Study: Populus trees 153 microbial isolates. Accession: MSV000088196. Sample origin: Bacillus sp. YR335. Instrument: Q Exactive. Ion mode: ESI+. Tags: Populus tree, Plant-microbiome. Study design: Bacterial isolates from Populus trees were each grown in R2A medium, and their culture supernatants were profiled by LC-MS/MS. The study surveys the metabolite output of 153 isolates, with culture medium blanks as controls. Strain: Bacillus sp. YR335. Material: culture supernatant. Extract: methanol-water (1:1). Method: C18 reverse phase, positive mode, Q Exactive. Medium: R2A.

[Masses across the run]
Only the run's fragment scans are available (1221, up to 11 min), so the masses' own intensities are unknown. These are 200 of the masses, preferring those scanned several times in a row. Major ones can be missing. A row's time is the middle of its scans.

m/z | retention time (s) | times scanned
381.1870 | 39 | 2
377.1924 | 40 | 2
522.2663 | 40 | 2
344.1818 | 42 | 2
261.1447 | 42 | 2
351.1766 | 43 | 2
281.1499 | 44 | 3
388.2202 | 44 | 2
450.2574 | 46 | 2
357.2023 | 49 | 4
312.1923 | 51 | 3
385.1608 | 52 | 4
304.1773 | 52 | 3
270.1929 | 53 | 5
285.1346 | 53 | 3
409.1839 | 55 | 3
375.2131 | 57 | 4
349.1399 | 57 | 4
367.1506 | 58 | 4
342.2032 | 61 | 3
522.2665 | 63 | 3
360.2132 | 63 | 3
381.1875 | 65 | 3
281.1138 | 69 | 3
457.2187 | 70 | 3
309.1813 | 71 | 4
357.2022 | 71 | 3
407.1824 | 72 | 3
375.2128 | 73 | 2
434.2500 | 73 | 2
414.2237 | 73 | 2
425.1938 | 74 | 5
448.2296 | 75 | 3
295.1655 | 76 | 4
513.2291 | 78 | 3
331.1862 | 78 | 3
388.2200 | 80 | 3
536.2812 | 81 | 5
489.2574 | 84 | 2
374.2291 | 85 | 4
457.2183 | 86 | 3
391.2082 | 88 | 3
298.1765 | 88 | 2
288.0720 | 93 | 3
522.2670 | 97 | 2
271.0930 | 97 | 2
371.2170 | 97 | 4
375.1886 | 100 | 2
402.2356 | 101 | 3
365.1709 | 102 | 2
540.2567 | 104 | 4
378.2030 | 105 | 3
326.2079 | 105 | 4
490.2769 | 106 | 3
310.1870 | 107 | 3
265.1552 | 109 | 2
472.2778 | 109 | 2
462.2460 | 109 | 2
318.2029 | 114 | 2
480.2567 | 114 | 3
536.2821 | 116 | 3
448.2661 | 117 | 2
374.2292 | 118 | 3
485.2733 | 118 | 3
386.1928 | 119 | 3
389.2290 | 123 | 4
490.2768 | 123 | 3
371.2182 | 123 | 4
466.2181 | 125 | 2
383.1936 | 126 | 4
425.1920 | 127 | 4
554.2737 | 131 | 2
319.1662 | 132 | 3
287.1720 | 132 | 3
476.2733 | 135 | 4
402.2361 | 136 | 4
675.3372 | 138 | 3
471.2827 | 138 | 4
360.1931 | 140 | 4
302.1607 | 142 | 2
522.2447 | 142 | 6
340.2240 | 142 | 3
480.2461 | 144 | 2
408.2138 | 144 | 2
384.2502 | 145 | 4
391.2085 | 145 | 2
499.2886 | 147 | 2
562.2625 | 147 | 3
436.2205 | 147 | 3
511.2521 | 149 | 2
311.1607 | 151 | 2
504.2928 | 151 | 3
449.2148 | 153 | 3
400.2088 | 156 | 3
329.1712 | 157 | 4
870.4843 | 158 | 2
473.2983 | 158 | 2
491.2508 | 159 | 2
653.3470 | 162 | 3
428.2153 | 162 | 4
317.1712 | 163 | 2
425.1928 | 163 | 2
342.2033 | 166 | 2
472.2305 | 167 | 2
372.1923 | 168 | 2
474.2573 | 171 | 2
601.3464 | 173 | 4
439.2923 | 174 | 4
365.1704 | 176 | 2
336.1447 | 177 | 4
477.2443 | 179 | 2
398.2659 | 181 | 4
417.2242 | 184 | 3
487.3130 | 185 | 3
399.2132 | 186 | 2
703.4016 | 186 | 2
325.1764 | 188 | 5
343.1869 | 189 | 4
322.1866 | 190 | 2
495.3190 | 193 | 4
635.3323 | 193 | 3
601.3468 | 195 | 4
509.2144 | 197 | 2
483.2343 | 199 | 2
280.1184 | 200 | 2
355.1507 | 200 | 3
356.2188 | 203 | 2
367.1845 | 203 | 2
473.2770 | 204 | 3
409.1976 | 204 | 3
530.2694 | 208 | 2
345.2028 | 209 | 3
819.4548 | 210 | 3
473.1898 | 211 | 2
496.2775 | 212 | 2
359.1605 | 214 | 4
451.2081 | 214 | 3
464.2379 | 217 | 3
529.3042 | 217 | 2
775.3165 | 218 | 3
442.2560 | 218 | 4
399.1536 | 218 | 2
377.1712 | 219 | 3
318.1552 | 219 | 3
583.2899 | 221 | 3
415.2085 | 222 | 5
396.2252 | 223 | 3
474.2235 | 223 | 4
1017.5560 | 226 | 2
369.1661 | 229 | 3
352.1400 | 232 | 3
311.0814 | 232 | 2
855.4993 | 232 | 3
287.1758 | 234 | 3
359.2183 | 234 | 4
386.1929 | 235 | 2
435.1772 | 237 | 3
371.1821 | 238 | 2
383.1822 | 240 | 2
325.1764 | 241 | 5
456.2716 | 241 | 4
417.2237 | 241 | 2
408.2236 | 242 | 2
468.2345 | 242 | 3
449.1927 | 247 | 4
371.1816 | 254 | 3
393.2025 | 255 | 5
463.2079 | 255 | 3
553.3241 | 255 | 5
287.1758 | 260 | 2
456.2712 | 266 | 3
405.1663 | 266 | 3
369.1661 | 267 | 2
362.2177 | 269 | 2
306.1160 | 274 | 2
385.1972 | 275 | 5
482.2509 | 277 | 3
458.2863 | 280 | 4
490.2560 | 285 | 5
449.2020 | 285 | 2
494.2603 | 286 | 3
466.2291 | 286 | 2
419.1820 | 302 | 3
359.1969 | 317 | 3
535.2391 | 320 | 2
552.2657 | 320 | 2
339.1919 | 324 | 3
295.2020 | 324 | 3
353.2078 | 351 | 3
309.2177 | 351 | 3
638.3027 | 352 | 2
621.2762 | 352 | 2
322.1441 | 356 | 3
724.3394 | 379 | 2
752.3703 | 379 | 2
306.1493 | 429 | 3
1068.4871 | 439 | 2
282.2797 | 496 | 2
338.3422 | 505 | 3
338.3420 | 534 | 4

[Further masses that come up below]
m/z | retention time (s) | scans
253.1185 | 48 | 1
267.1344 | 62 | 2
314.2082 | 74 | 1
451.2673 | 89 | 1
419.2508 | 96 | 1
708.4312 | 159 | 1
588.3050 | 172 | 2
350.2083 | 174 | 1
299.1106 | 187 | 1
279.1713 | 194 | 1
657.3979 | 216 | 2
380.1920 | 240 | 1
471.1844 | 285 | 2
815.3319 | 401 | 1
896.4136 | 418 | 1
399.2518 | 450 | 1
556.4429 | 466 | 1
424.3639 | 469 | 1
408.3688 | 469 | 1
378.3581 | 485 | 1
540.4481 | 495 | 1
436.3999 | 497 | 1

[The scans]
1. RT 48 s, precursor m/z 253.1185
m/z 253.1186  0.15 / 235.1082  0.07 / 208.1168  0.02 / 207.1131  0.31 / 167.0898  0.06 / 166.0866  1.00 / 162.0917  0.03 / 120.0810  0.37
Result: Level 3: C12H16N2O4 | [M+H]+ | Ser-phe or isomer | NC(CO)C(=O)NC(Cc1ccccc1)C(=O)O. Belongs to Organic acids and derivatives > Carboxylic acids and derivatives.
Fragment ions:
  m/z 162.0917 C10H12NO+
  m/z 166.0866 C9H12NO2+
  m/z 207.1131 C11H15N2O2+
  m/z 235.1082 C12H15N2O3+
  m/z 253.1186 precursor

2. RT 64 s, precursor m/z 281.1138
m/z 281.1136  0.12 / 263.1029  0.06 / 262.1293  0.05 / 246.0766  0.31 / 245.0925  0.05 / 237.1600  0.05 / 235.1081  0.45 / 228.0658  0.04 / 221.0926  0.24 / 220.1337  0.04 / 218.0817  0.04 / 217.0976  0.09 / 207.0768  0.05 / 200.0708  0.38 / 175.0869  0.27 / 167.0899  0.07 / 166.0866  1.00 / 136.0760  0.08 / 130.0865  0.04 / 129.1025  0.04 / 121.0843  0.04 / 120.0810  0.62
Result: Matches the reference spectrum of Asp-Phe. Formula C13H16N2O5, ion [M+H]+, structure NC(CC(=O)O)C(O)=NC(Cc1ccccc1)C(=O)O. Class: Organic acids and derivatives / Carboxylic acids and derivatives.
Fragment ions:
  m/z 166.0866 C9H12NO2+
  m/z 175.0869 C10H11N2O+
  m/z 200.0708 C12H10NO2+
  m/z 217.0976 C12H13N2O2+
  m/z 218.0817 C12H12NO3+
  m/z 221.0926 C11H13N2O3+ (piece *C(N)C(O)=NC(Cc1ccccc1)C(=O)O)
  m/z 228.0658 C13H10NO3+
  m/z 235.1081 C12H15N2O3+
  m/z 245.0925 C13H13N2O3+
  m/z 246.0766 C13H12NO4+
  m/z 263.1029 C13H15N2O4+
  m/z 281.1136 precursor

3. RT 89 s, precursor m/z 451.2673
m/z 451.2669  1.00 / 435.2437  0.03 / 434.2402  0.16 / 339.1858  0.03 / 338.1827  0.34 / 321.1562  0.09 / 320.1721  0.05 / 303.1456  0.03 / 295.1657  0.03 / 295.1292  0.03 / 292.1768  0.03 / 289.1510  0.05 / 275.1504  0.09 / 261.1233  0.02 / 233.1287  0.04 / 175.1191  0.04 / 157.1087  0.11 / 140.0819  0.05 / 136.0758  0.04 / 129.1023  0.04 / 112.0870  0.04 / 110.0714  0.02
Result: [M+H]+ of C21H34N6O5; a weak lead is Arg-Tyr-Ile, CCC(C)C(NC(=O)C(Cc1ccc(O)cc1)NC(=O)C(N)CCCN=C(N)N)C(=O)O or something close to it. Class: Polypeptides.
Fragment ions:
  m/z 110.0714 C5H8N3+
  m/z 112.0870 C5H10N3+
  m/z 136.0758 C8H10NO+
  m/z 140.0819 C6H10N3O+
  m/z 157.1087 C6H13N4O+
  m/z 175.1191 C6H15N4O2+
  m/z 233.1287 C13H17N2O2+
  m/z 261.1233 C14H17N2O3+
  m/z 275.1504 C14H19N4O2+
  m/z 289.1510 C11H21N4O5+
  m/z 292.1768 C14H22N5O2+
  m/z 295.1292 C14H19N2O5+
  m/z 295.1657 C15H23N2O4+
  m/z 303.1456 C15H19N4O3+
  m/z 320.1721 C15H22N5O3+
  m/z 321.1562 C15H21N4O4+
  m/z 338.1827 C15H24N5O4+
  m/z 434.2402 C21H32N5O5+
  m/z 451.2669 precursor
Possible structures for C21H34N6O5 [M+H]+ (probability):
  Arg-Tyr-Ile, CCC(C)C(NC(=O)C(Cc1ccc(O)cc1)NC(=O)C(N)CCCN=C(N)N)C(=O)O (5%)
  Arg-Tyr-Leu, CC(C)CC(NC(=O)C(Cc1ccc(O)cc1)NC(=O)C(N)CCCN=C(N)N)C(=O)O (5%)
  not listed (90%)

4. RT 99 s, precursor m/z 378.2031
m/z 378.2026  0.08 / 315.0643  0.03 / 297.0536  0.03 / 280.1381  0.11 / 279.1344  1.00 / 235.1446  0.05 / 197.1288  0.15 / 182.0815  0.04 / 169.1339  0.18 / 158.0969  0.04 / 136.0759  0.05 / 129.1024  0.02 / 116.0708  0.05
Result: [M+H]+ of C19H27N3O5; a weak lead is Val-Pro-Tyr, CC(C)C(N)C(=O)N1CCCC1C(=O)NC(Cc1ccc(O)cc1)C(=O)O or something close to it. Class: Carboxylic acids and derivatives.
Fragment ions:
  m/z 116.0708 C5H10NO2+
  m/z 136.0759 C8H10NO+
  m/z 169.1339 C9H17N2O+
  m/z 197.1288 C10H17N2O2+
  m/z 235.1446 C13H19N2O2+
  m/z 279.1344 C14H19N2O4+
  m/z 378.2026 precursor

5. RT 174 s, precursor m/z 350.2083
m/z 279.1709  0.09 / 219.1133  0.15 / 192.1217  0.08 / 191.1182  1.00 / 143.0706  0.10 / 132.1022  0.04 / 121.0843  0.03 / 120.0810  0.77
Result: [M+H]+ of C18H27N3O4; a weak lead is Ala-Phe-Leu, CC(C)CC(NC(=O)C(Cc1ccccc1)NC(=O)C(C)N)C(=O)O or something close to it.
Fragment ions:
  m/z 143.0706 C7H11O3+
  m/z 191.1182 C11H15N2O+
  m/z 219.1133 C12H15N2O2+
  m/z 279.1709 C15H23N2O3+
Possible structures for C18H27N3O4 [M+H]+ (probability):
  Ala-Phe-Leu, CC(C)CC(NC(=O)C(Cc1ccccc1)NC(=O)C(C)N)C(=O)O (11%)
  Ala-Phe-Ile, CCC(C)C(NC(=O)C(Cc1ccccc1)NC(=O)C(C)N)C(=O)O (6%)
  not listed (83%)

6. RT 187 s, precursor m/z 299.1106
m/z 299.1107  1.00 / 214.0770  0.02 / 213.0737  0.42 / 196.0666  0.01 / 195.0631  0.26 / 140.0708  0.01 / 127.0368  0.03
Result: [M+Na]+ of C12H20O7, probably 3R-[3R-(3R-Hydroxybutyryloxy)-butyryloxy)buteric acid, CC(O)CC(=O)OC(C)CC(=O)OC(C)CC(=O)O.
Fragment ions:
  m/z 127.0368 C4H8NaO3+
  m/z 195.0631 C8H12NaO4+
  m/z 213.0737 C8H14NaO5+
  m/z 299.1107 precursor
Possible structures for C12H20O7 [M+Na]+ (probability):
  3R-[3R-(3R-Hydroxybutyryloxy)-butyryloxy)buteric acid, CC(O)CC(=O)OC(C)CC(=O)OC(C)CC(=O)O (71%)
  not listed (29%)

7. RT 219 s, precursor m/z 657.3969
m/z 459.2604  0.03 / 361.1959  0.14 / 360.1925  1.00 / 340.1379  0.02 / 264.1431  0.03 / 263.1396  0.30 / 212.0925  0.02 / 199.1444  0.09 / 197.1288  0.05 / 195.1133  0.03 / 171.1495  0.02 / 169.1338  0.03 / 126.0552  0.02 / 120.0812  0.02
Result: Likely CC(C)C(N)C(=O)NC(C(=O)NC(C(=O)N1CCCC1C(=O)N1CCCC1C(=O)NC(Cc1ccccc1)C(=O)O)C(C)C)C(C)C or a close isomer (C34H52N6O7, [M+H]+). Class: Polypeptides.
Fragment ions:
  m/z 197.1288 C10H17N2O2+
  m/z 199.1444 C10H19N2O2+
  m/z 263.1396 C14H19N2O3+
  m/z 360.1925 C19H26N3O4+

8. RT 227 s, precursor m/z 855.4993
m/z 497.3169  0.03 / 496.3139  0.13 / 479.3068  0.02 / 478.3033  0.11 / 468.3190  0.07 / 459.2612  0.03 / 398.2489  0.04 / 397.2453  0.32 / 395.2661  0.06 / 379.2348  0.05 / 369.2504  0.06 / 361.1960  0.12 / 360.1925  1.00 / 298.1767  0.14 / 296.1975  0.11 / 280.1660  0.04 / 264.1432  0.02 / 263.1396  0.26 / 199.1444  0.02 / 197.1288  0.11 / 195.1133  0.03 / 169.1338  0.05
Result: [M+H]+ of C43H66N8O10; a weak lead is CC(C)C(NC(=O)C(NC(=O)C1CCCN1C(=O)C(N)C(C)O)C(C)C)C(=O)NC(C(=O)N1CCCC1C(=O)N1CCCC1C(=O)NC(Cc1ccccc1)C(=O)O)C(C)C or something close to it. Class: Polypeptides.
Fragment ions:
  m/z 169.1338 C9H17N2O+
  m/z 197.1288 C10H17N2O2+
  m/z 263.1396 C14H19N2O3+
  m/z 280.1660 C14H22N3O3+
  m/z 296.1975 C15H26N3O3+

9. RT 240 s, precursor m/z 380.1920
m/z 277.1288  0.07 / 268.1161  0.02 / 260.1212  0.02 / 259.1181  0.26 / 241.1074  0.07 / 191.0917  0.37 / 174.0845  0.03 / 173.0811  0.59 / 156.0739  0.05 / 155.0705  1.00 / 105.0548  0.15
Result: [M+NH4]+ of C16H26O9; best candidate, uncertain: CC(O)CC(=O)OC(C)CC(=O)OC(C)CC(=O)OC(C)CC(=O)O. Class: Carboxylic acids and derivatives.
Fragment ions:
  m/z 105.0548 C4H9O3+
  m/z 155.0705 C8H11O3+
  m/z 173.0811 C8H13O4+
  m/z 191.0917 C8H15O5+
  m/z 259.1181 C12H19O6+
  m/z 277.1288 C12H21O7+
Possible structures for C16H26O9 [M+NH4]+ (probability):
  CC(O)CC(=O)OC(C)CC(=O)OC(C)CC(=O)OC(C)CC(=O)O (57%)
  not listed (43%)

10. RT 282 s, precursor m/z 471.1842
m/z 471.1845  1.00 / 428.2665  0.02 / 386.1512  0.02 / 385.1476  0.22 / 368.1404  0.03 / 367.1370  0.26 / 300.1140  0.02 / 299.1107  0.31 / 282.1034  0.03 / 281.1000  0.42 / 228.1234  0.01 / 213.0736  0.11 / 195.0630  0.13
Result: [M+Na]+ of C20H32O11, probably CC(O)CC(=O)OC(C)CC(=O)OC(C)CC(=O)OC(C)CC(=O)OC(C)CC(=O)O. Class: Carboxylic acids and derivatives.
Fragment ions:
  m/z 195.0630 C8H12NaO4+
  m/z 213.0736 C8H14NaO5+
  m/z 281.1000 C12H18NaO6+
  m/z 299.1107 C12H20NaO7+
  m/z 367.1370 C16H24NaO8+
  m/z 385.1476 C16H26NaO9+
  m/z 471.1845 precursor
Possible structures for C20H32O11 [M+Na]+ (probability):
  CC(O)CC(=O)OC(C)CC(=O)OC(C)CC(=O)OC(C)CC(=O)OC(C)CC(=O)O (78%)
  not listed (22%)

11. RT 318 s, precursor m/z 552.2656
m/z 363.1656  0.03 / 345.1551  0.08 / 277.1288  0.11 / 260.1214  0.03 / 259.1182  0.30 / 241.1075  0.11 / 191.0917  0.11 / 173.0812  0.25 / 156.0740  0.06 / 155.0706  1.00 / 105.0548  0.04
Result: [M+NH4]+ of C24H38O13, probably CC(O)CC(=O)OC(C)CC(=O)OC(C)CC(=O)OC(C)CC(=O)OC(C)CC(=O)OC(C)CC(=O)O. Class: Carboxylic acids and derivatives.
Fragment ions:
  m/z 155.0706 C8H11O3+
  m/z 173.0812 C8H13O4+
  m/z 191.0917 C8H15O5+
  m/z 241.1075 C12H17O5+
  m/z 259.1182 C12H19O6+
  m/z 277.1288 C12H21O7+
  m/z 345.1551 C16H25O8+
Possible structures for C24H38O13 [M+NH4]+ (probability):
  CC(O)CC(=O)OC(C)CC(=O)OC(C)CC(=O)OC(C)CC(=O)OC(C)CC(=O)OC(C)CC(=O)O (75%)
  not listed (25%)

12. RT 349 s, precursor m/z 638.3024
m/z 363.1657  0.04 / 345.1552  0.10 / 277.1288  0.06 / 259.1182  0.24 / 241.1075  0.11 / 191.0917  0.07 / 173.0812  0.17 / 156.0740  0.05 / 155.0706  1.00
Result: [M+NH4]+ of C28H44O15, probably CC(O)CC(=O)OC(C)CC(=O)OC(C)CC(=O)OC(C)CC(=O)OC(C)CC(=O)OC(C)CC(=O)OC(C)CC(=O)O. Class: Carboxylic acids and derivatives.
Fragment ions:
  m/z 155.0706 C8H11O3+
  m/z 173.0812 C8H13O4+
  m/z 191.0917 C8H15O5+
  m/z 241.1075 C12H17O5+
  m/z 259.1182 C12H19O6+
  m/z 277.1288 C12H21O7+
  m/z 345.1552 C16H25O8+
  m/z 363.1657 C16H27O9+
Possible structures for C28H44O15 [M+NH4]+ (probability):
  CC(O)CC(=O)OC(C)CC(=O)OC(C)CC(=O)OC(C)CC(=O)OC(C)CC(=O)OC(C)CC(=O)OC(C)CC(=O)O (74%)
  not listed (26%)

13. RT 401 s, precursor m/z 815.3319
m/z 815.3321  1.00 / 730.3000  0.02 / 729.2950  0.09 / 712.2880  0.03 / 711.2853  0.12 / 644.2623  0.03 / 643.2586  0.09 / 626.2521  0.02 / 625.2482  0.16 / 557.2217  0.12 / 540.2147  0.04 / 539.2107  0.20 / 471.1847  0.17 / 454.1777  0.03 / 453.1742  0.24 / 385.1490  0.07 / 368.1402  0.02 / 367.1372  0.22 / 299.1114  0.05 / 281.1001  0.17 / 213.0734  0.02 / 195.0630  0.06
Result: [M+Na]+ of C36H56O19, probably CC(O)CC(=O)OC(C)CC(=O)OC(C)CC(=O)OC(C)CC(=O)OC(C)CC(=O)OC(C)CC(=O)OC(C)CC(=O)OC(C)CC(=O)OC(C)CC(=O)O. Class: Carboxylic acids and derivatives.
Fragment ions:
  m/z 195.0630 C8H12NaO4+
  m/z 213.0734 C8H14NaO5+
  m/z 281.1001 C12H18NaO6+
  m/z 299.1114 C12H20NaO7+
  m/z 367.1372 C16H24NaO8+
  m/z 385.1490 C18H25O9+
  m/z 815.3321 precursor
Possible structures for C36H56O19 [M+Na]+ (probability):
  CC(O)CC(=O)OC(C)CC(=O)OC(C)CC(=O)OC(C)CC(=O)OC(C)CC(=O)OC(C)CC(=O)OC(C)CC(=O)OC(C)CC(=O)OC(C)CC(=O)O (77%)
  not listed (23%)

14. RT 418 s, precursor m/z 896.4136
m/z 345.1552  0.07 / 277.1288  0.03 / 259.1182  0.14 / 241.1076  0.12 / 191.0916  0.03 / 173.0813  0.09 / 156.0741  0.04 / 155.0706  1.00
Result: [M+NH4]+ of C40H62O21, probably CC(O)CC(=O)OC(C)CC(=O)OC(C)CC(=O)OC(C)CC(=O)OC(C)CC(=O)OC(C)CC(=O)OC(C)CC(=O)OC(C)CC(=O)OC(C)CC(=O)OC(C)CC(=O)O. Class: Carboxylic acids and derivatives.
Fragment ions:
  m/z 155.0706 C8H11O3+
  m/z 173.0813 C8H13O4+
  m/z 241.1076 C12H17O5+
  m/z 259.1182 C12H19O6+
  m/z 345.1552 C16H25O8+
Possible structures for C40H62O21 [M+NH4]+ (probability):
  CC(O)CC(=O)OC(C)CC(=O)OC(C)CC(=O)OC(C)CC(=O)OC(C)CC(=O)OC(C)CC(=O)OC(C)CC(=O)OC(C)CC(=O)OC(C)CC(=O)OC(C)CC(=O)O (72%)
  not listed (28%)

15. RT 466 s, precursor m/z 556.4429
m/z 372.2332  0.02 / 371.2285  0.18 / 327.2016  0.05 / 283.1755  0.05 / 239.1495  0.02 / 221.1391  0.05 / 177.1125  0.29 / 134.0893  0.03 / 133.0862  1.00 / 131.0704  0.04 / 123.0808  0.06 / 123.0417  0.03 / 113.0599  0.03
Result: [M+NH4]+ of C28H58O9; a weak lead is Octaethylene glycol monododecyl ether, CCCCCCCCCCCCOCCOCCOCCOCCOCCOCCOCCOCCO or something close to it. Class: Organooxygen compounds.
Fragment ions:
  m/z 123.0808 C8H11O+
  m/z 133.0862 C6H13O3+
  m/z 177.1125 C8H17O4+
  m/z 221.1391 C10H21O5+
  m/z 283.1755 C12H27O7+
  m/z 327.2016 C14H31O8+
  m/z 371.2285 C16H35O9+

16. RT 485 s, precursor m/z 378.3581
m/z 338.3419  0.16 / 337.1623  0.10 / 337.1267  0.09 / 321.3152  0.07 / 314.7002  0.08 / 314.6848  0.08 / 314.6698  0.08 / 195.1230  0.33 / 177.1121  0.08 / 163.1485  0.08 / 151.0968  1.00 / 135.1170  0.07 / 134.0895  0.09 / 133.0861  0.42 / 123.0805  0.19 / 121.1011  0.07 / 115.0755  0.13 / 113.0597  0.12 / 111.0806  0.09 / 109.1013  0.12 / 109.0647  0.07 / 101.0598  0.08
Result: [M+NH4]+ of C21H44O4; a weak lead is 2-[2-(2-pentadecoxyethoxy)ethoxy]ethanol, CCCCCCCCCCCCCCCOCCOCCOCCO or something close to it.
Fragment ions:
  m/z 101.0598 C5H9O2+
  m/z 109.0647 C7H9O+
  m/z 109.1013 C8H13+
  m/z 111.0806 C7H11O+
  m/z 113.0597 C6H9O2+
  m/z 115.0755 C6H11O2+
  m/z 121.1011 C9H13+
  m/z 123.0805 C8H11O+
  m/z 135.1170 C10H15+
  m/z 151.0968 C6H15O4+
  m/z 163.1485 C12H19+

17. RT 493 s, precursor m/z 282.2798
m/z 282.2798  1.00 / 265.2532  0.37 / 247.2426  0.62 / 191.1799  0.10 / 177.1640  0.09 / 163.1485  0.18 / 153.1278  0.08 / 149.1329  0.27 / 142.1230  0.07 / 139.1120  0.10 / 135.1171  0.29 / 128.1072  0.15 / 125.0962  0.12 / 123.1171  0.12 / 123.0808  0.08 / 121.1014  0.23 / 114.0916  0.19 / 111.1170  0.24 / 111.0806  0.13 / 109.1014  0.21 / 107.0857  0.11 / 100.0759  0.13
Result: Tentatively the lipid FA 18:1 amide (C18H35NO, [M+H]+).
Fragment ions:
  m/z 100.0759 C5H10NO+
  m/z 107.0857 C8H11+
  m/z 109.1014 C8H13+
  m/z 111.0806 C7H11O+
  m/z 111.1170 C8H15+
  m/z 114.0916 C6H12NO+
  m/z 121.1014 C9H13+
  m/z 123.0808 C8H11O+
  m/z 123.1171 C9H15+
  m/z 125.0962 C8H13O+
  m/z 128.1072 C7H14NO+
  m/z 135.1171 C10H15+
  m/z 139.1120 C9H15O+
  m/z 142.1230 C8H16NO+
  m/z 149.1329 C11H17+
  m/z 153.1278 C10H17O+
  m/z 247.2426 C18H31+
  m/z 265.2532 C18H33O+
  m/z 282.2798 precursor

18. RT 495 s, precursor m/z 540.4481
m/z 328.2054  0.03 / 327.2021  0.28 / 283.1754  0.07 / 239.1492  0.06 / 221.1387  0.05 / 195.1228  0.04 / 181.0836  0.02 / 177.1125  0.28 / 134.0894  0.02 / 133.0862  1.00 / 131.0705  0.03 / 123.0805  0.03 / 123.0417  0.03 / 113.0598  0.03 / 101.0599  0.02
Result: [M+NH4]+ of C28H58O8; a weak lead is CCCCCCCCCCCCCCOCCOCCOCCOCCOCCOCCOCCO or something close to it. Class: Organooxygen compounds.
Fragment ions:
  m/z 239.1492 C10H23O6+
  m/z 283.1754 C12H27O7+
  m/z 327.2021 C14H31O8+

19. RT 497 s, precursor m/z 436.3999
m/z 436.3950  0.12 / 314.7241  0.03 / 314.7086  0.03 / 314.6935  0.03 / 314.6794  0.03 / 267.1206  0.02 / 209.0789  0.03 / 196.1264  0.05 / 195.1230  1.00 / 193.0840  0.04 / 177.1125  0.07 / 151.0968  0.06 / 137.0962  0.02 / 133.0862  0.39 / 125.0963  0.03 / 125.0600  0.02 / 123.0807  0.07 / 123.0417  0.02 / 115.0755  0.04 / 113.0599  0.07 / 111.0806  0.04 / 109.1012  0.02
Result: [M+NH4]+ of C24H50O5; a weak lead is 2-[2-[2-(2-hexadecoxyethoxy)ethoxy]ethoxy]ethanol, CCCCCCCCCCCCCCCCOCCOCCOCCOCCO or something close to it. Class: Organooxygen compounds.
Fragment ions:
  m/z 111.0806 C7H11O+
  m/z 113.0599 C6H9O2+
  m/z 123.0807 C8H11O+
  m/z 151.0968 C6H15O4+
  m/z 195.1230 C8H19O5+
  m/z 436.3950 precursor

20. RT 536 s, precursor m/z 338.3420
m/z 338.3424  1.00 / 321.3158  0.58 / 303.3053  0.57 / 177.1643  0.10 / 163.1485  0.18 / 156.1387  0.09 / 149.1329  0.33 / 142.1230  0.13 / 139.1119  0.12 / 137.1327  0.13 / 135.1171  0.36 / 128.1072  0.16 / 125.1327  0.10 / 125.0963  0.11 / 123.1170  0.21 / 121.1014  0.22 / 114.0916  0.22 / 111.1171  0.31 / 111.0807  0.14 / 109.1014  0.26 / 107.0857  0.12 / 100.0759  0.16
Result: C22H43NO, seen as [M+H]+: FA 22:1 amide. The chain is known only by its carbons and double bonds. (fatty acid amide).
Fragment ions:
  m/z 109.1014 C8H13+
  m/z 111.1171 C8H15+
  m/z 114.0916 C6H12NO+
  m/z 121.1014 C9H13+
  m/z 123.1170 C9H15+
  m/z 125.1327 C9H17+
  m/z 128.1072 C7H14NO+
  m/z 135.1171 C10H15+
  m/z 137.1327 C10H17+
  m/z 139.1119 C9H15O+
  m/z 142.1230 C8H16NO+
  m/z 149.1329 C11H17+
  m/z 156.1387 C9H18NO+
  m/z 163.1485 C12H19+
  m/z 177.1643 C13H21+
  m/z 303.3053 C22H39+
  m/z 321.3158 C22H41O+
  m/z 338.3424 precursor

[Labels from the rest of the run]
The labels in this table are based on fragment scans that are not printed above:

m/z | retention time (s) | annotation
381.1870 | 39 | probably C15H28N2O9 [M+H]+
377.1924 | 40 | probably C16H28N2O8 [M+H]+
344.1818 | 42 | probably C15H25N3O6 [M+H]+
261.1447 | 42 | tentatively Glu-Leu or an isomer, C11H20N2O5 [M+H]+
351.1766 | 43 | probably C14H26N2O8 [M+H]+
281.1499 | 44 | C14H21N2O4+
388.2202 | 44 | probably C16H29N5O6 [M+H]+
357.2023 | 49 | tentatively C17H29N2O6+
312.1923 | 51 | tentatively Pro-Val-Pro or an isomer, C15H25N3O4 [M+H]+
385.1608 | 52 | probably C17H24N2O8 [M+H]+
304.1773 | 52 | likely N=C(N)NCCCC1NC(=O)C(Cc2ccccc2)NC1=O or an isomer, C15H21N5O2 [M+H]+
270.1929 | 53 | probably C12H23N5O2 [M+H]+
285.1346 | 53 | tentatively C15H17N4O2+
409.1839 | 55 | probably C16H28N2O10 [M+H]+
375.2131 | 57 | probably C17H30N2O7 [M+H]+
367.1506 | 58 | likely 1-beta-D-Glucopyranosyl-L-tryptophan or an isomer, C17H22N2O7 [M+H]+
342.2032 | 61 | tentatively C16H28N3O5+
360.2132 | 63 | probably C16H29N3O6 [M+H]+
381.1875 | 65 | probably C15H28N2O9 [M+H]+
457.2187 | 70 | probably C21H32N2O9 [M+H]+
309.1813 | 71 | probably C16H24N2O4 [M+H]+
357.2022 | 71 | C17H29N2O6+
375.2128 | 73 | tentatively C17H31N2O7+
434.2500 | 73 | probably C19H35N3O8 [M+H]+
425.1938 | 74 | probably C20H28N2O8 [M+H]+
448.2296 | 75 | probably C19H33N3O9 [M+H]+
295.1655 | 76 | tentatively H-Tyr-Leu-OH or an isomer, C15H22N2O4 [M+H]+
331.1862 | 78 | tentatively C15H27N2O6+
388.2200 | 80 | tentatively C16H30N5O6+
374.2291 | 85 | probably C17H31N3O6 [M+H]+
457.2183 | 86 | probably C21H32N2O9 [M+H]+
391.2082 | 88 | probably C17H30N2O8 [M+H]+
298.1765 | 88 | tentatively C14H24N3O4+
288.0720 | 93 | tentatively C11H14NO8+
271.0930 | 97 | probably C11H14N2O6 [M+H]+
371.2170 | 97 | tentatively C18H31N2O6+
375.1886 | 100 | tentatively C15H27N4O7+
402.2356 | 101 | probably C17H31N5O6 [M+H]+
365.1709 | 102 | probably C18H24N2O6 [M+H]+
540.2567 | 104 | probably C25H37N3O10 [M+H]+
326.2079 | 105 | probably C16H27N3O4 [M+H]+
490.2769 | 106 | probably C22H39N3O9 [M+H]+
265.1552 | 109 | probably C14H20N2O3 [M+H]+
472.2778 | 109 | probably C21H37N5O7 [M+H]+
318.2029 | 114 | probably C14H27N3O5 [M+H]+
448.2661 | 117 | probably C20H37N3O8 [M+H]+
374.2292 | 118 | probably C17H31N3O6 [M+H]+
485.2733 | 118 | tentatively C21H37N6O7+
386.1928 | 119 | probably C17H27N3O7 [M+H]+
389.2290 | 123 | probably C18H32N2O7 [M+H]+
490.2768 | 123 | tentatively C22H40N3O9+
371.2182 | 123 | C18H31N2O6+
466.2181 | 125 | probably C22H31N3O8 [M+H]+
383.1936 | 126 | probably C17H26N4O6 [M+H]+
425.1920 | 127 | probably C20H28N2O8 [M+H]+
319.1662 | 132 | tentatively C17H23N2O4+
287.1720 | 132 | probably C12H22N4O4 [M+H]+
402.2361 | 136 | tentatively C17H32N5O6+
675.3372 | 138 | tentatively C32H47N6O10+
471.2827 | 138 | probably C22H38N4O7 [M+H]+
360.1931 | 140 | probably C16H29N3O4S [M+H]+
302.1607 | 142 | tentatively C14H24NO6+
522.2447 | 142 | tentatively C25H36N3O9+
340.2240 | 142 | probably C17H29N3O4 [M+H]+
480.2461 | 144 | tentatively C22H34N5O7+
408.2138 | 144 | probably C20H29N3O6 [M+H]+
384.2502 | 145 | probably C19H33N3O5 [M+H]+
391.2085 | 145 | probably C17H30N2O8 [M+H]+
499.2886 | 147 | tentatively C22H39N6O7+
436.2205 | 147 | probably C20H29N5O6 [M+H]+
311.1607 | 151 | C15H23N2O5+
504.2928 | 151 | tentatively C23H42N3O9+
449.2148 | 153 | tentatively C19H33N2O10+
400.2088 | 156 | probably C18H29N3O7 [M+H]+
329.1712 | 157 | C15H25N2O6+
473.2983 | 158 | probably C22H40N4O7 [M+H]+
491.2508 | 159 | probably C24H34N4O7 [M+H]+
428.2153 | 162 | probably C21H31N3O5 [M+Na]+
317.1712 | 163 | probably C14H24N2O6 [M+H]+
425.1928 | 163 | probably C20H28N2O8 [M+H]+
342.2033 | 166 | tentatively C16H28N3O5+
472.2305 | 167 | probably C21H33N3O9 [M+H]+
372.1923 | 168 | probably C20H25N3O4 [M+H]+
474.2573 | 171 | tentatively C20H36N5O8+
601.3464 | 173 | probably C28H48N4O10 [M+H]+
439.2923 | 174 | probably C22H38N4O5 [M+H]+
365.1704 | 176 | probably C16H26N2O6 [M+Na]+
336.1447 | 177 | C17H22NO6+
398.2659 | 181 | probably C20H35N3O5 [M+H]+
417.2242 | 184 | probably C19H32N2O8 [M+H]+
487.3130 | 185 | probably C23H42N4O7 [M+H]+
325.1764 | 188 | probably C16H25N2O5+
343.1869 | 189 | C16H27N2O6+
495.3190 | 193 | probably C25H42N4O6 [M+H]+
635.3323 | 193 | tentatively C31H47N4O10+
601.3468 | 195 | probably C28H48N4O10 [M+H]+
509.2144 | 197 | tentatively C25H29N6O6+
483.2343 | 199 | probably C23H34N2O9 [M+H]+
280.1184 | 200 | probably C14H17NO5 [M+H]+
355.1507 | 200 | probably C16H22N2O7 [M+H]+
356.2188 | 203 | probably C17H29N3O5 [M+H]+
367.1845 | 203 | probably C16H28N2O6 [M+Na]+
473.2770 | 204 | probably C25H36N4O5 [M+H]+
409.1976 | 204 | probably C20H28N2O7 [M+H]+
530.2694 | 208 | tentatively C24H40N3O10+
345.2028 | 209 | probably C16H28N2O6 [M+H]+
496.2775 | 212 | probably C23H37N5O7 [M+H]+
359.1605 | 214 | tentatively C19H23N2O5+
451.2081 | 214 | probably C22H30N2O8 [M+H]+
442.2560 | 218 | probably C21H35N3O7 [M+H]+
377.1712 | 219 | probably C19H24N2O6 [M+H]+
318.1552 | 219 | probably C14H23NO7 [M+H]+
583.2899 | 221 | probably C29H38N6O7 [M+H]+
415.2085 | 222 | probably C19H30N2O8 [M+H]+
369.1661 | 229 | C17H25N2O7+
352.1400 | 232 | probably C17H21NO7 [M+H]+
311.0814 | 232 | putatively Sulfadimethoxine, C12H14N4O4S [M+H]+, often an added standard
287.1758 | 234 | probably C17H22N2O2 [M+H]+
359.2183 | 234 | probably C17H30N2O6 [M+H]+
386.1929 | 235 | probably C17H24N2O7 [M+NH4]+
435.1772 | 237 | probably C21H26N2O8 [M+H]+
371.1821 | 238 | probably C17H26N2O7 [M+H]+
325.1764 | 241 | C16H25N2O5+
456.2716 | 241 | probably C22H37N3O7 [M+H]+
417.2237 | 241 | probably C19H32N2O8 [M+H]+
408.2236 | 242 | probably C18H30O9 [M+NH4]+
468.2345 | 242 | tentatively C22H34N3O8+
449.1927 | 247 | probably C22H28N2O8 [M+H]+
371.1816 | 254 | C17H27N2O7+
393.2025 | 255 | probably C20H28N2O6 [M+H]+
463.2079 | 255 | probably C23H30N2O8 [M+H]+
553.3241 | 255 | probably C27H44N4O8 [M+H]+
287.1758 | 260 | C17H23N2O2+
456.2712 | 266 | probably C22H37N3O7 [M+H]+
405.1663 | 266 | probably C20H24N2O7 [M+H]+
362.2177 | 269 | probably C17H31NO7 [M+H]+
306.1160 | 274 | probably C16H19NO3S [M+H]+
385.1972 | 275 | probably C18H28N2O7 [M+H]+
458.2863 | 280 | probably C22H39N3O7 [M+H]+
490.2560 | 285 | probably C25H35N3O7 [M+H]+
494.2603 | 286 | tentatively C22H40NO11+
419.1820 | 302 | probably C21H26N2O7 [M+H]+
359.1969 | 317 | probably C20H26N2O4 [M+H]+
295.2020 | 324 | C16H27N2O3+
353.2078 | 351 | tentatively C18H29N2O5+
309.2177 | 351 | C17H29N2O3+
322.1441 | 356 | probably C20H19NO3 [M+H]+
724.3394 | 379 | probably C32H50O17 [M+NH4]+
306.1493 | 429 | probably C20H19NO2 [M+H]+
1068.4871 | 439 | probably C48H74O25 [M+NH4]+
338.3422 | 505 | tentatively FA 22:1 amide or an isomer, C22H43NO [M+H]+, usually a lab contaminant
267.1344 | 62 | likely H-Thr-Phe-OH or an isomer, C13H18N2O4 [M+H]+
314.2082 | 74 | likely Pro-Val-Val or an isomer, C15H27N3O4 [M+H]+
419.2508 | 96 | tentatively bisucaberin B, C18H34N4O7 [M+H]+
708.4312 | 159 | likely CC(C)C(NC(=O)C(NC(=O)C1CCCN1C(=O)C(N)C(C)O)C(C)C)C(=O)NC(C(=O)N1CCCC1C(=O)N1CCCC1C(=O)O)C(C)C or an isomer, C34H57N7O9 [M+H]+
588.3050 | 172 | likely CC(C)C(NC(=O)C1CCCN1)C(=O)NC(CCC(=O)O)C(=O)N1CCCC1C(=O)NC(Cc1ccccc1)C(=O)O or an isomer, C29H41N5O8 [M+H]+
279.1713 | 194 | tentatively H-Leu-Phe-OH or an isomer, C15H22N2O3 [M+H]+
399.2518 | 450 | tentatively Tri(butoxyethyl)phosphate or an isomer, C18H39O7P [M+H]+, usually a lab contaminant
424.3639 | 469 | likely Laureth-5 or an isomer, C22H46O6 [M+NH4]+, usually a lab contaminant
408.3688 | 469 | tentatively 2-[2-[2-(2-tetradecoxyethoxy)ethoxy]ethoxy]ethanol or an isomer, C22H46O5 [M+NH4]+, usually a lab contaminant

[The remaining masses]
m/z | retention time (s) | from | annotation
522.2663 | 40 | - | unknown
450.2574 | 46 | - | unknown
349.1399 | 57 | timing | probably [M+H-H2O]+ of the molecule that gives 367.1506 (likely 1-beta-D-Glucopyranosyl-L-tryptophan or an isomer)
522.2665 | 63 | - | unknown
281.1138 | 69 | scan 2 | putatively Asp-Phe, C13H16N2O5 [M+H]+
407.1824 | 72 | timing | probably [M+H-H2O]+ of the molecule that gives 425.1938 (C20H28N2O8)
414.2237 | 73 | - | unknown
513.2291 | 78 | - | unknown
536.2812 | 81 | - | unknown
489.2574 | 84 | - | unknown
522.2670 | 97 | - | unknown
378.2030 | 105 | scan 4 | tentatively Val-Pro-Tyr or an isomer, C19H27N3O5 [M+H]+
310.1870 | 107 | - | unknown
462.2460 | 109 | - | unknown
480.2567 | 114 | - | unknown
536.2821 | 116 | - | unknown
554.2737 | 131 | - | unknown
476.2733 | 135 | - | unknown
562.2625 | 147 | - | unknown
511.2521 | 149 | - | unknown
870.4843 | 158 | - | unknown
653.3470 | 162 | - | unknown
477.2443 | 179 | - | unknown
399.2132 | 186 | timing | probably [M+H-H2O]+ of the molecule that gives 417.2242 (C19H32N2O8)
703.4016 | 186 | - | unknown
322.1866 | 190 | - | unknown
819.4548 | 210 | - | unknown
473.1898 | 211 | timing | probably [M+Na]+ of the molecule that gives 451.2081 (C22H30N2O8)
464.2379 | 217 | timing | probably [M+Na]+ of the molecule that gives 442.2560 (C21H35N3O7)
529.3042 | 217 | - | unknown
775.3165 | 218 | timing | probably [2M+Na]+ of the molecule that gives 377.1712 (C19H24N2O6)
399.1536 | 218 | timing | probably [M+Na]+ of the molecule that gives 377.1712 (C19H24N2O6)
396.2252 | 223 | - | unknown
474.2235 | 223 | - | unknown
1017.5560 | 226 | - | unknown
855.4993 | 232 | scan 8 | tentatively CC(C)C(NC(=O)C(NC(=O)C1CCCN1C(=O)C(N)C(C)O)C(C)C)C(=O)NC(C(=O)N1CCCC1C(=O)N1CCCC1C(=O)NC(Cc1ccccc1)C(=O)O)C(C)C or an isomer, C43H66N8O10 [M+H]+
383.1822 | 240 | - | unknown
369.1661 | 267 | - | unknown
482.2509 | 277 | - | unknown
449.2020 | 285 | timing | probably [M+H]+ of the molecule that gives 471.1844 (C20H32O11)
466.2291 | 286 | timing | probably [M+NH4]+ of the molecule that gives 471.1844 (C20H32O11)
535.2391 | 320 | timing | probably [M+H]+ of the molecule that gives 552.2657 (C24H38O13), usually a lab contaminant
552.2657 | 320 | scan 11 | likely CC(O)CC(=O)OC(C)CC(=O)OC(C)CC(=O)OC(C)CC(=O)OC(C)CC(=O)OC(C)CC(=O)O, C24H38O13 [M+NH4]+, usually a lab contaminant
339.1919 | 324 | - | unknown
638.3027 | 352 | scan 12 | likely CC(O)CC(=O)OC(C)CC(=O)OC(C)CC(=O)OC(C)CC(=O)OC(C)CC(=O)OC(C)CC(=O)OC(C)CC(=O)O, C28H44O15 [M+NH4]+, usually a lab contaminant
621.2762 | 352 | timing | probably [M+H]+ of the molecule that gives 638.3027 (C28H44O15), usually a lab contaminant
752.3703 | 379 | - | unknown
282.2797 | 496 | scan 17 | tentatively FA 18:1 amide, C18H35NO [M+H]+, usually a lab contaminant
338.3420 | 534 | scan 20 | putatively FA 22:1 amide, C22H43NO [M+H]+, usually a lab contaminant
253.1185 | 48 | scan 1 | tentatively Ser-phe or an isomer, C12H16N2O4 [M+H]+
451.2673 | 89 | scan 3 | tentatively Arg-Tyr-Ile or an isomer, C21H34N6O5 [M+H]+
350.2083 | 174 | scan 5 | tentatively Ala-Phe-Leu or an isomer, C18H27N3O4 [M+H]+
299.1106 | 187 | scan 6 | likely 3R-[3R-(3R-Hydroxybutyryloxy)-butyryloxy)buteric acid, C12H20O7 [M+Na]+
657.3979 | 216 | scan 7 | likely CC(C)C(N)C(=O)NC(C(=O)NC(C(=O)N1CCCC1C(=O)N1CCCC1C(=O)NC(Cc1ccccc1)C(=O)O)C(C)C)C(C)C or an isomer, C34H52N6O7 [M+H]+
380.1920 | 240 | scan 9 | tentatively CC(O)CC(=O)OC(C)CC(=O)OC(C)CC(=O)OC(C)CC(=O)O, C16H26O9 [M+NH4]+
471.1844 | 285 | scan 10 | likely CC(O)CC(=O)OC(C)CC(=O)OC(C)CC(=O)OC(C)CC(=O)OC(C)CC(=O)O, C20H32O11 [M+Na]+
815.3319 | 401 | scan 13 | likely CC(O)CC(=O)OC(C)CC(=O)OC(C)CC(=O)OC(C)CC(=O)OC(C)CC(=O)OC(C)CC(=O)OC(C)CC(=O)OC(C)CC(=O)OC(C)CC(=O)O, C36H56O19 [M+Na]+, usually a lab contaminant
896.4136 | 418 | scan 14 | likely CC(O)CC(=O)OC(C)CC(=O)OC(C)CC(=O)OC(C)CC(=O)OC(C)CC(=O)OC(C)CC(=O)OC(C)CC(=O)OC(C)CC(=O)OC(C)CC(=O)OC(C)CC(=O)O, C40H62O21 [M+NH4]+
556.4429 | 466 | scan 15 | tentatively Octaethylene glycol monododecyl ether or an isomer, C28H58O9 [M+NH4]+, usually a lab contaminant
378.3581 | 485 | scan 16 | tentatively 2-[2-(2-pentadecoxyethoxy)ethoxy]ethanol or an isomer, C21H44O4 [M+NH4]+, usually a lab contaminant
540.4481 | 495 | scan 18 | tentatively CCCCCCCCCCCCCCOCCOCCOCCOCCOCCOCCOCCO or an isomer, C28H58O8 [M+NH4]+, usually a lab contaminant
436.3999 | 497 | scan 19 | tentatively 2-[2-[2-(2-hexadecoxyethoxy)ethoxy]ethoxy]ethanol or an isomer, C24H50O5 [M+NH4]+, usually a lab contaminant

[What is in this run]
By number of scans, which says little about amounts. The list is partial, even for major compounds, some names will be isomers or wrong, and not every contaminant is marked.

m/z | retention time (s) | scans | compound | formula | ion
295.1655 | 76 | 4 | tentatively H-Tyr-Leu-OH or an isomer | C15H22N2O4 | [M+H]+
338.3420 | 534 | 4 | putatively FA 22:1 amide, usually a lab contaminant | C22H43NO | [M+H]+
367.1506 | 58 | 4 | likely 1-beta-D-Glucopyranosyl-L-tryptophan or an isomer | C17H22N2O7 | [M+H]+
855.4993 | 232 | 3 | tentatively CC(C)C(NC(=O)C(NC(=O)C1CCCN1C(=O)C(N)C(C)O)C(C)C)C(=O)NC(C(=O)N1CCCC1C(=O)N1CCCC1C(=O)NC(Cc1ccccc1)C(=O)O)C(C)C or an isomer | C43H66N8O10 | [M+H]+
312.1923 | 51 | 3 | tentatively Pro-Val-Pro or an isomer | C15H25N3O4 | [M+H]+
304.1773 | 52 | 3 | likely N=C(N)NCCCC1NC(=O)C(Cc2ccccc2)NC1=O or an isomer | C15H21N5O2 | [M+H]+
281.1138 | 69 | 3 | putatively Asp-Phe | C13H16N2O5 | [M+H]+
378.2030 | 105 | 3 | tentatively Val-Pro-Tyr or an isomer | C19H27N3O5 | [M+H]+
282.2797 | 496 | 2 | tentatively FA 18:1 amide, usually a lab contaminant | C18H35NO | [M+H]+
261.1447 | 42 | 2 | tentatively Glu-Leu or an isomer | C11H20N2O5 | [M+H]+
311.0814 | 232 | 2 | putatively Sulfadimethoxine, often an added standard | C12H14N4O4S | [M+H]+
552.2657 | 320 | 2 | likely CC(O)CC(=O)OC(C)CC(=O)OC(C)CC(=O)OC(C)CC(=O)OC(C)CC(=O)OC(C)CC(=O)O, usually a lab contaminant | C24H38O13 | [M+NH4]+
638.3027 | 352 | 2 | likely CC(O)CC(=O)OC(C)CC(=O)OC(C)CC(=O)OC(C)CC(=O)OC(C)CC(=O)OC(C)CC(=O)OC(C)CC(=O)O, usually a lab contaminant | C28H44O15 | [M+NH4]+
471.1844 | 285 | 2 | likely CC(O)CC(=O)OC(C)CC(=O)OC(C)CC(=O)OC(C)CC(=O)OC(C)CC(=O)O | C20H32O11 | [M+Na]+
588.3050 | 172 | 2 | likely CC(C)C(NC(=O)C1CCCN1)C(=O)NC(CCC(=O)O)C(=O)N1CCCC1C(=O)NC(Cc1ccccc1)C(=O)O or an isomer | C29H41N5O8 | [M+H]+
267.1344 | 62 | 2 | likely H-Thr-Phe-OH or an isomer | C13H18N2O4 | [M+H]+
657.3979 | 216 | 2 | likely CC(C)C(N)C(=O)NC(C(=O)NC(C(=O)N1CCCC1C(=O)N1CCCC1C(=O)NC(Cc1ccccc1)C(=O)O)C(C)C)C(C)C or an isomer | C34H52N6O7 | [M+H]+
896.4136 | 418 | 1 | likely CC(O)CC(=O)OC(C)CC(=O)OC(C)CC(=O)OC(C)CC(=O)OC(C)CC(=O)OC(C)CC(=O)OC(C)CC(=O)OC(C)CC(=O)OC(C)CC(=O)OC(C)CC(=O)O | C40H62O21 | [M+NH4]+
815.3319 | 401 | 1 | likely CC(O)CC(=O)OC(C)CC(=O)OC(C)CC(=O)OC(C)CC(=O)OC(C)CC(=O)OC(C)CC(=O)OC(C)CC(=O)OC(C)CC(=O)OC(C)CC(=O)O, usually a lab contaminant | C36H56O19 | [M+Na]+
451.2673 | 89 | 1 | tentatively Arg-Tyr-Ile or an isomer | C21H34N6O5 | [M+H]+
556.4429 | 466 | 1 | tentatively Octaethylene glycol monododecyl ether or an isomer, usually a lab contaminant | C28H58O9 | [M+NH4]+
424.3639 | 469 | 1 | likely Laureth-5 or an isomer, usually a lab contaminant | C22H46O6 | [M+NH4]+
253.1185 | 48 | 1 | tentatively Ser-phe or an isomer | C12H16N2O4 | [M+H]+
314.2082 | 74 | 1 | likely Pro-Val-Val or an isomer | C15H27N3O4 | [M+H]+
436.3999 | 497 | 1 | tentatively 2-[2-[2-(2-hexadecoxyethoxy)ethoxy]ethoxy]ethanol or an isomer, usually a lab contaminant | C24H50O5 | [M+NH4]+
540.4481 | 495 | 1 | tentatively CCCCCCCCCCCCCCOCCOCCOCCOCCOCCOCCOCCO or an isomer, usually a lab contaminant | C28H58O8 | [M+NH4]+
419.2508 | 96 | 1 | tentatively bisucaberin B | C18H34N4O7 | [M+H]+
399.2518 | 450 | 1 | tentatively Tri(butoxyethyl)phosphate or an isomer, usually a lab contaminant | C18H39O7P | [M+H]+
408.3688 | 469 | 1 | tentatively 2-[2-[2-(2-tetradecoxyethoxy)ethoxy]ethoxy]ethanol or an isomer, usually a lab contaminant | C22H46O5 | [M+NH4]+
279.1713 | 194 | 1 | tentatively H-Leu-Phe-OH or an isomer | C15H22N2O3 | [M+H]+
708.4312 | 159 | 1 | likely CC(C)C(NC(=O)C(NC(=O)C1CCCN1C(=O)C(N)C(C)O)C(C)C)C(=O)NC(C(=O)N1CCCC1C(=O)N1CCCC1C(=O)O)C(C)C or an isomer | C34H57N7O9 | [M+H]+
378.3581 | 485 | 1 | tentatively 2-[2-(2-pentadecoxyethoxy)ethoxy]ethanol or an isomer, usually a lab contaminant | C21H44O4 | [M+NH4]+
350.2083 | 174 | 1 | tentatively Ala-Phe-Leu or an isomer | C18H27N3O4 | [M+H]+
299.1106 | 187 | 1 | likely 3R-[3R-(3R-Hydroxybutyryloxy)-butyryloxy)buteric acid | C12H20O7 | [M+Na]+
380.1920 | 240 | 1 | tentatively CC(O)CC(=O)OC(C)CC(=O)OC(C)CC(=O)OC(C)CC(=O)O | C16H26O9 | [M+NH4]+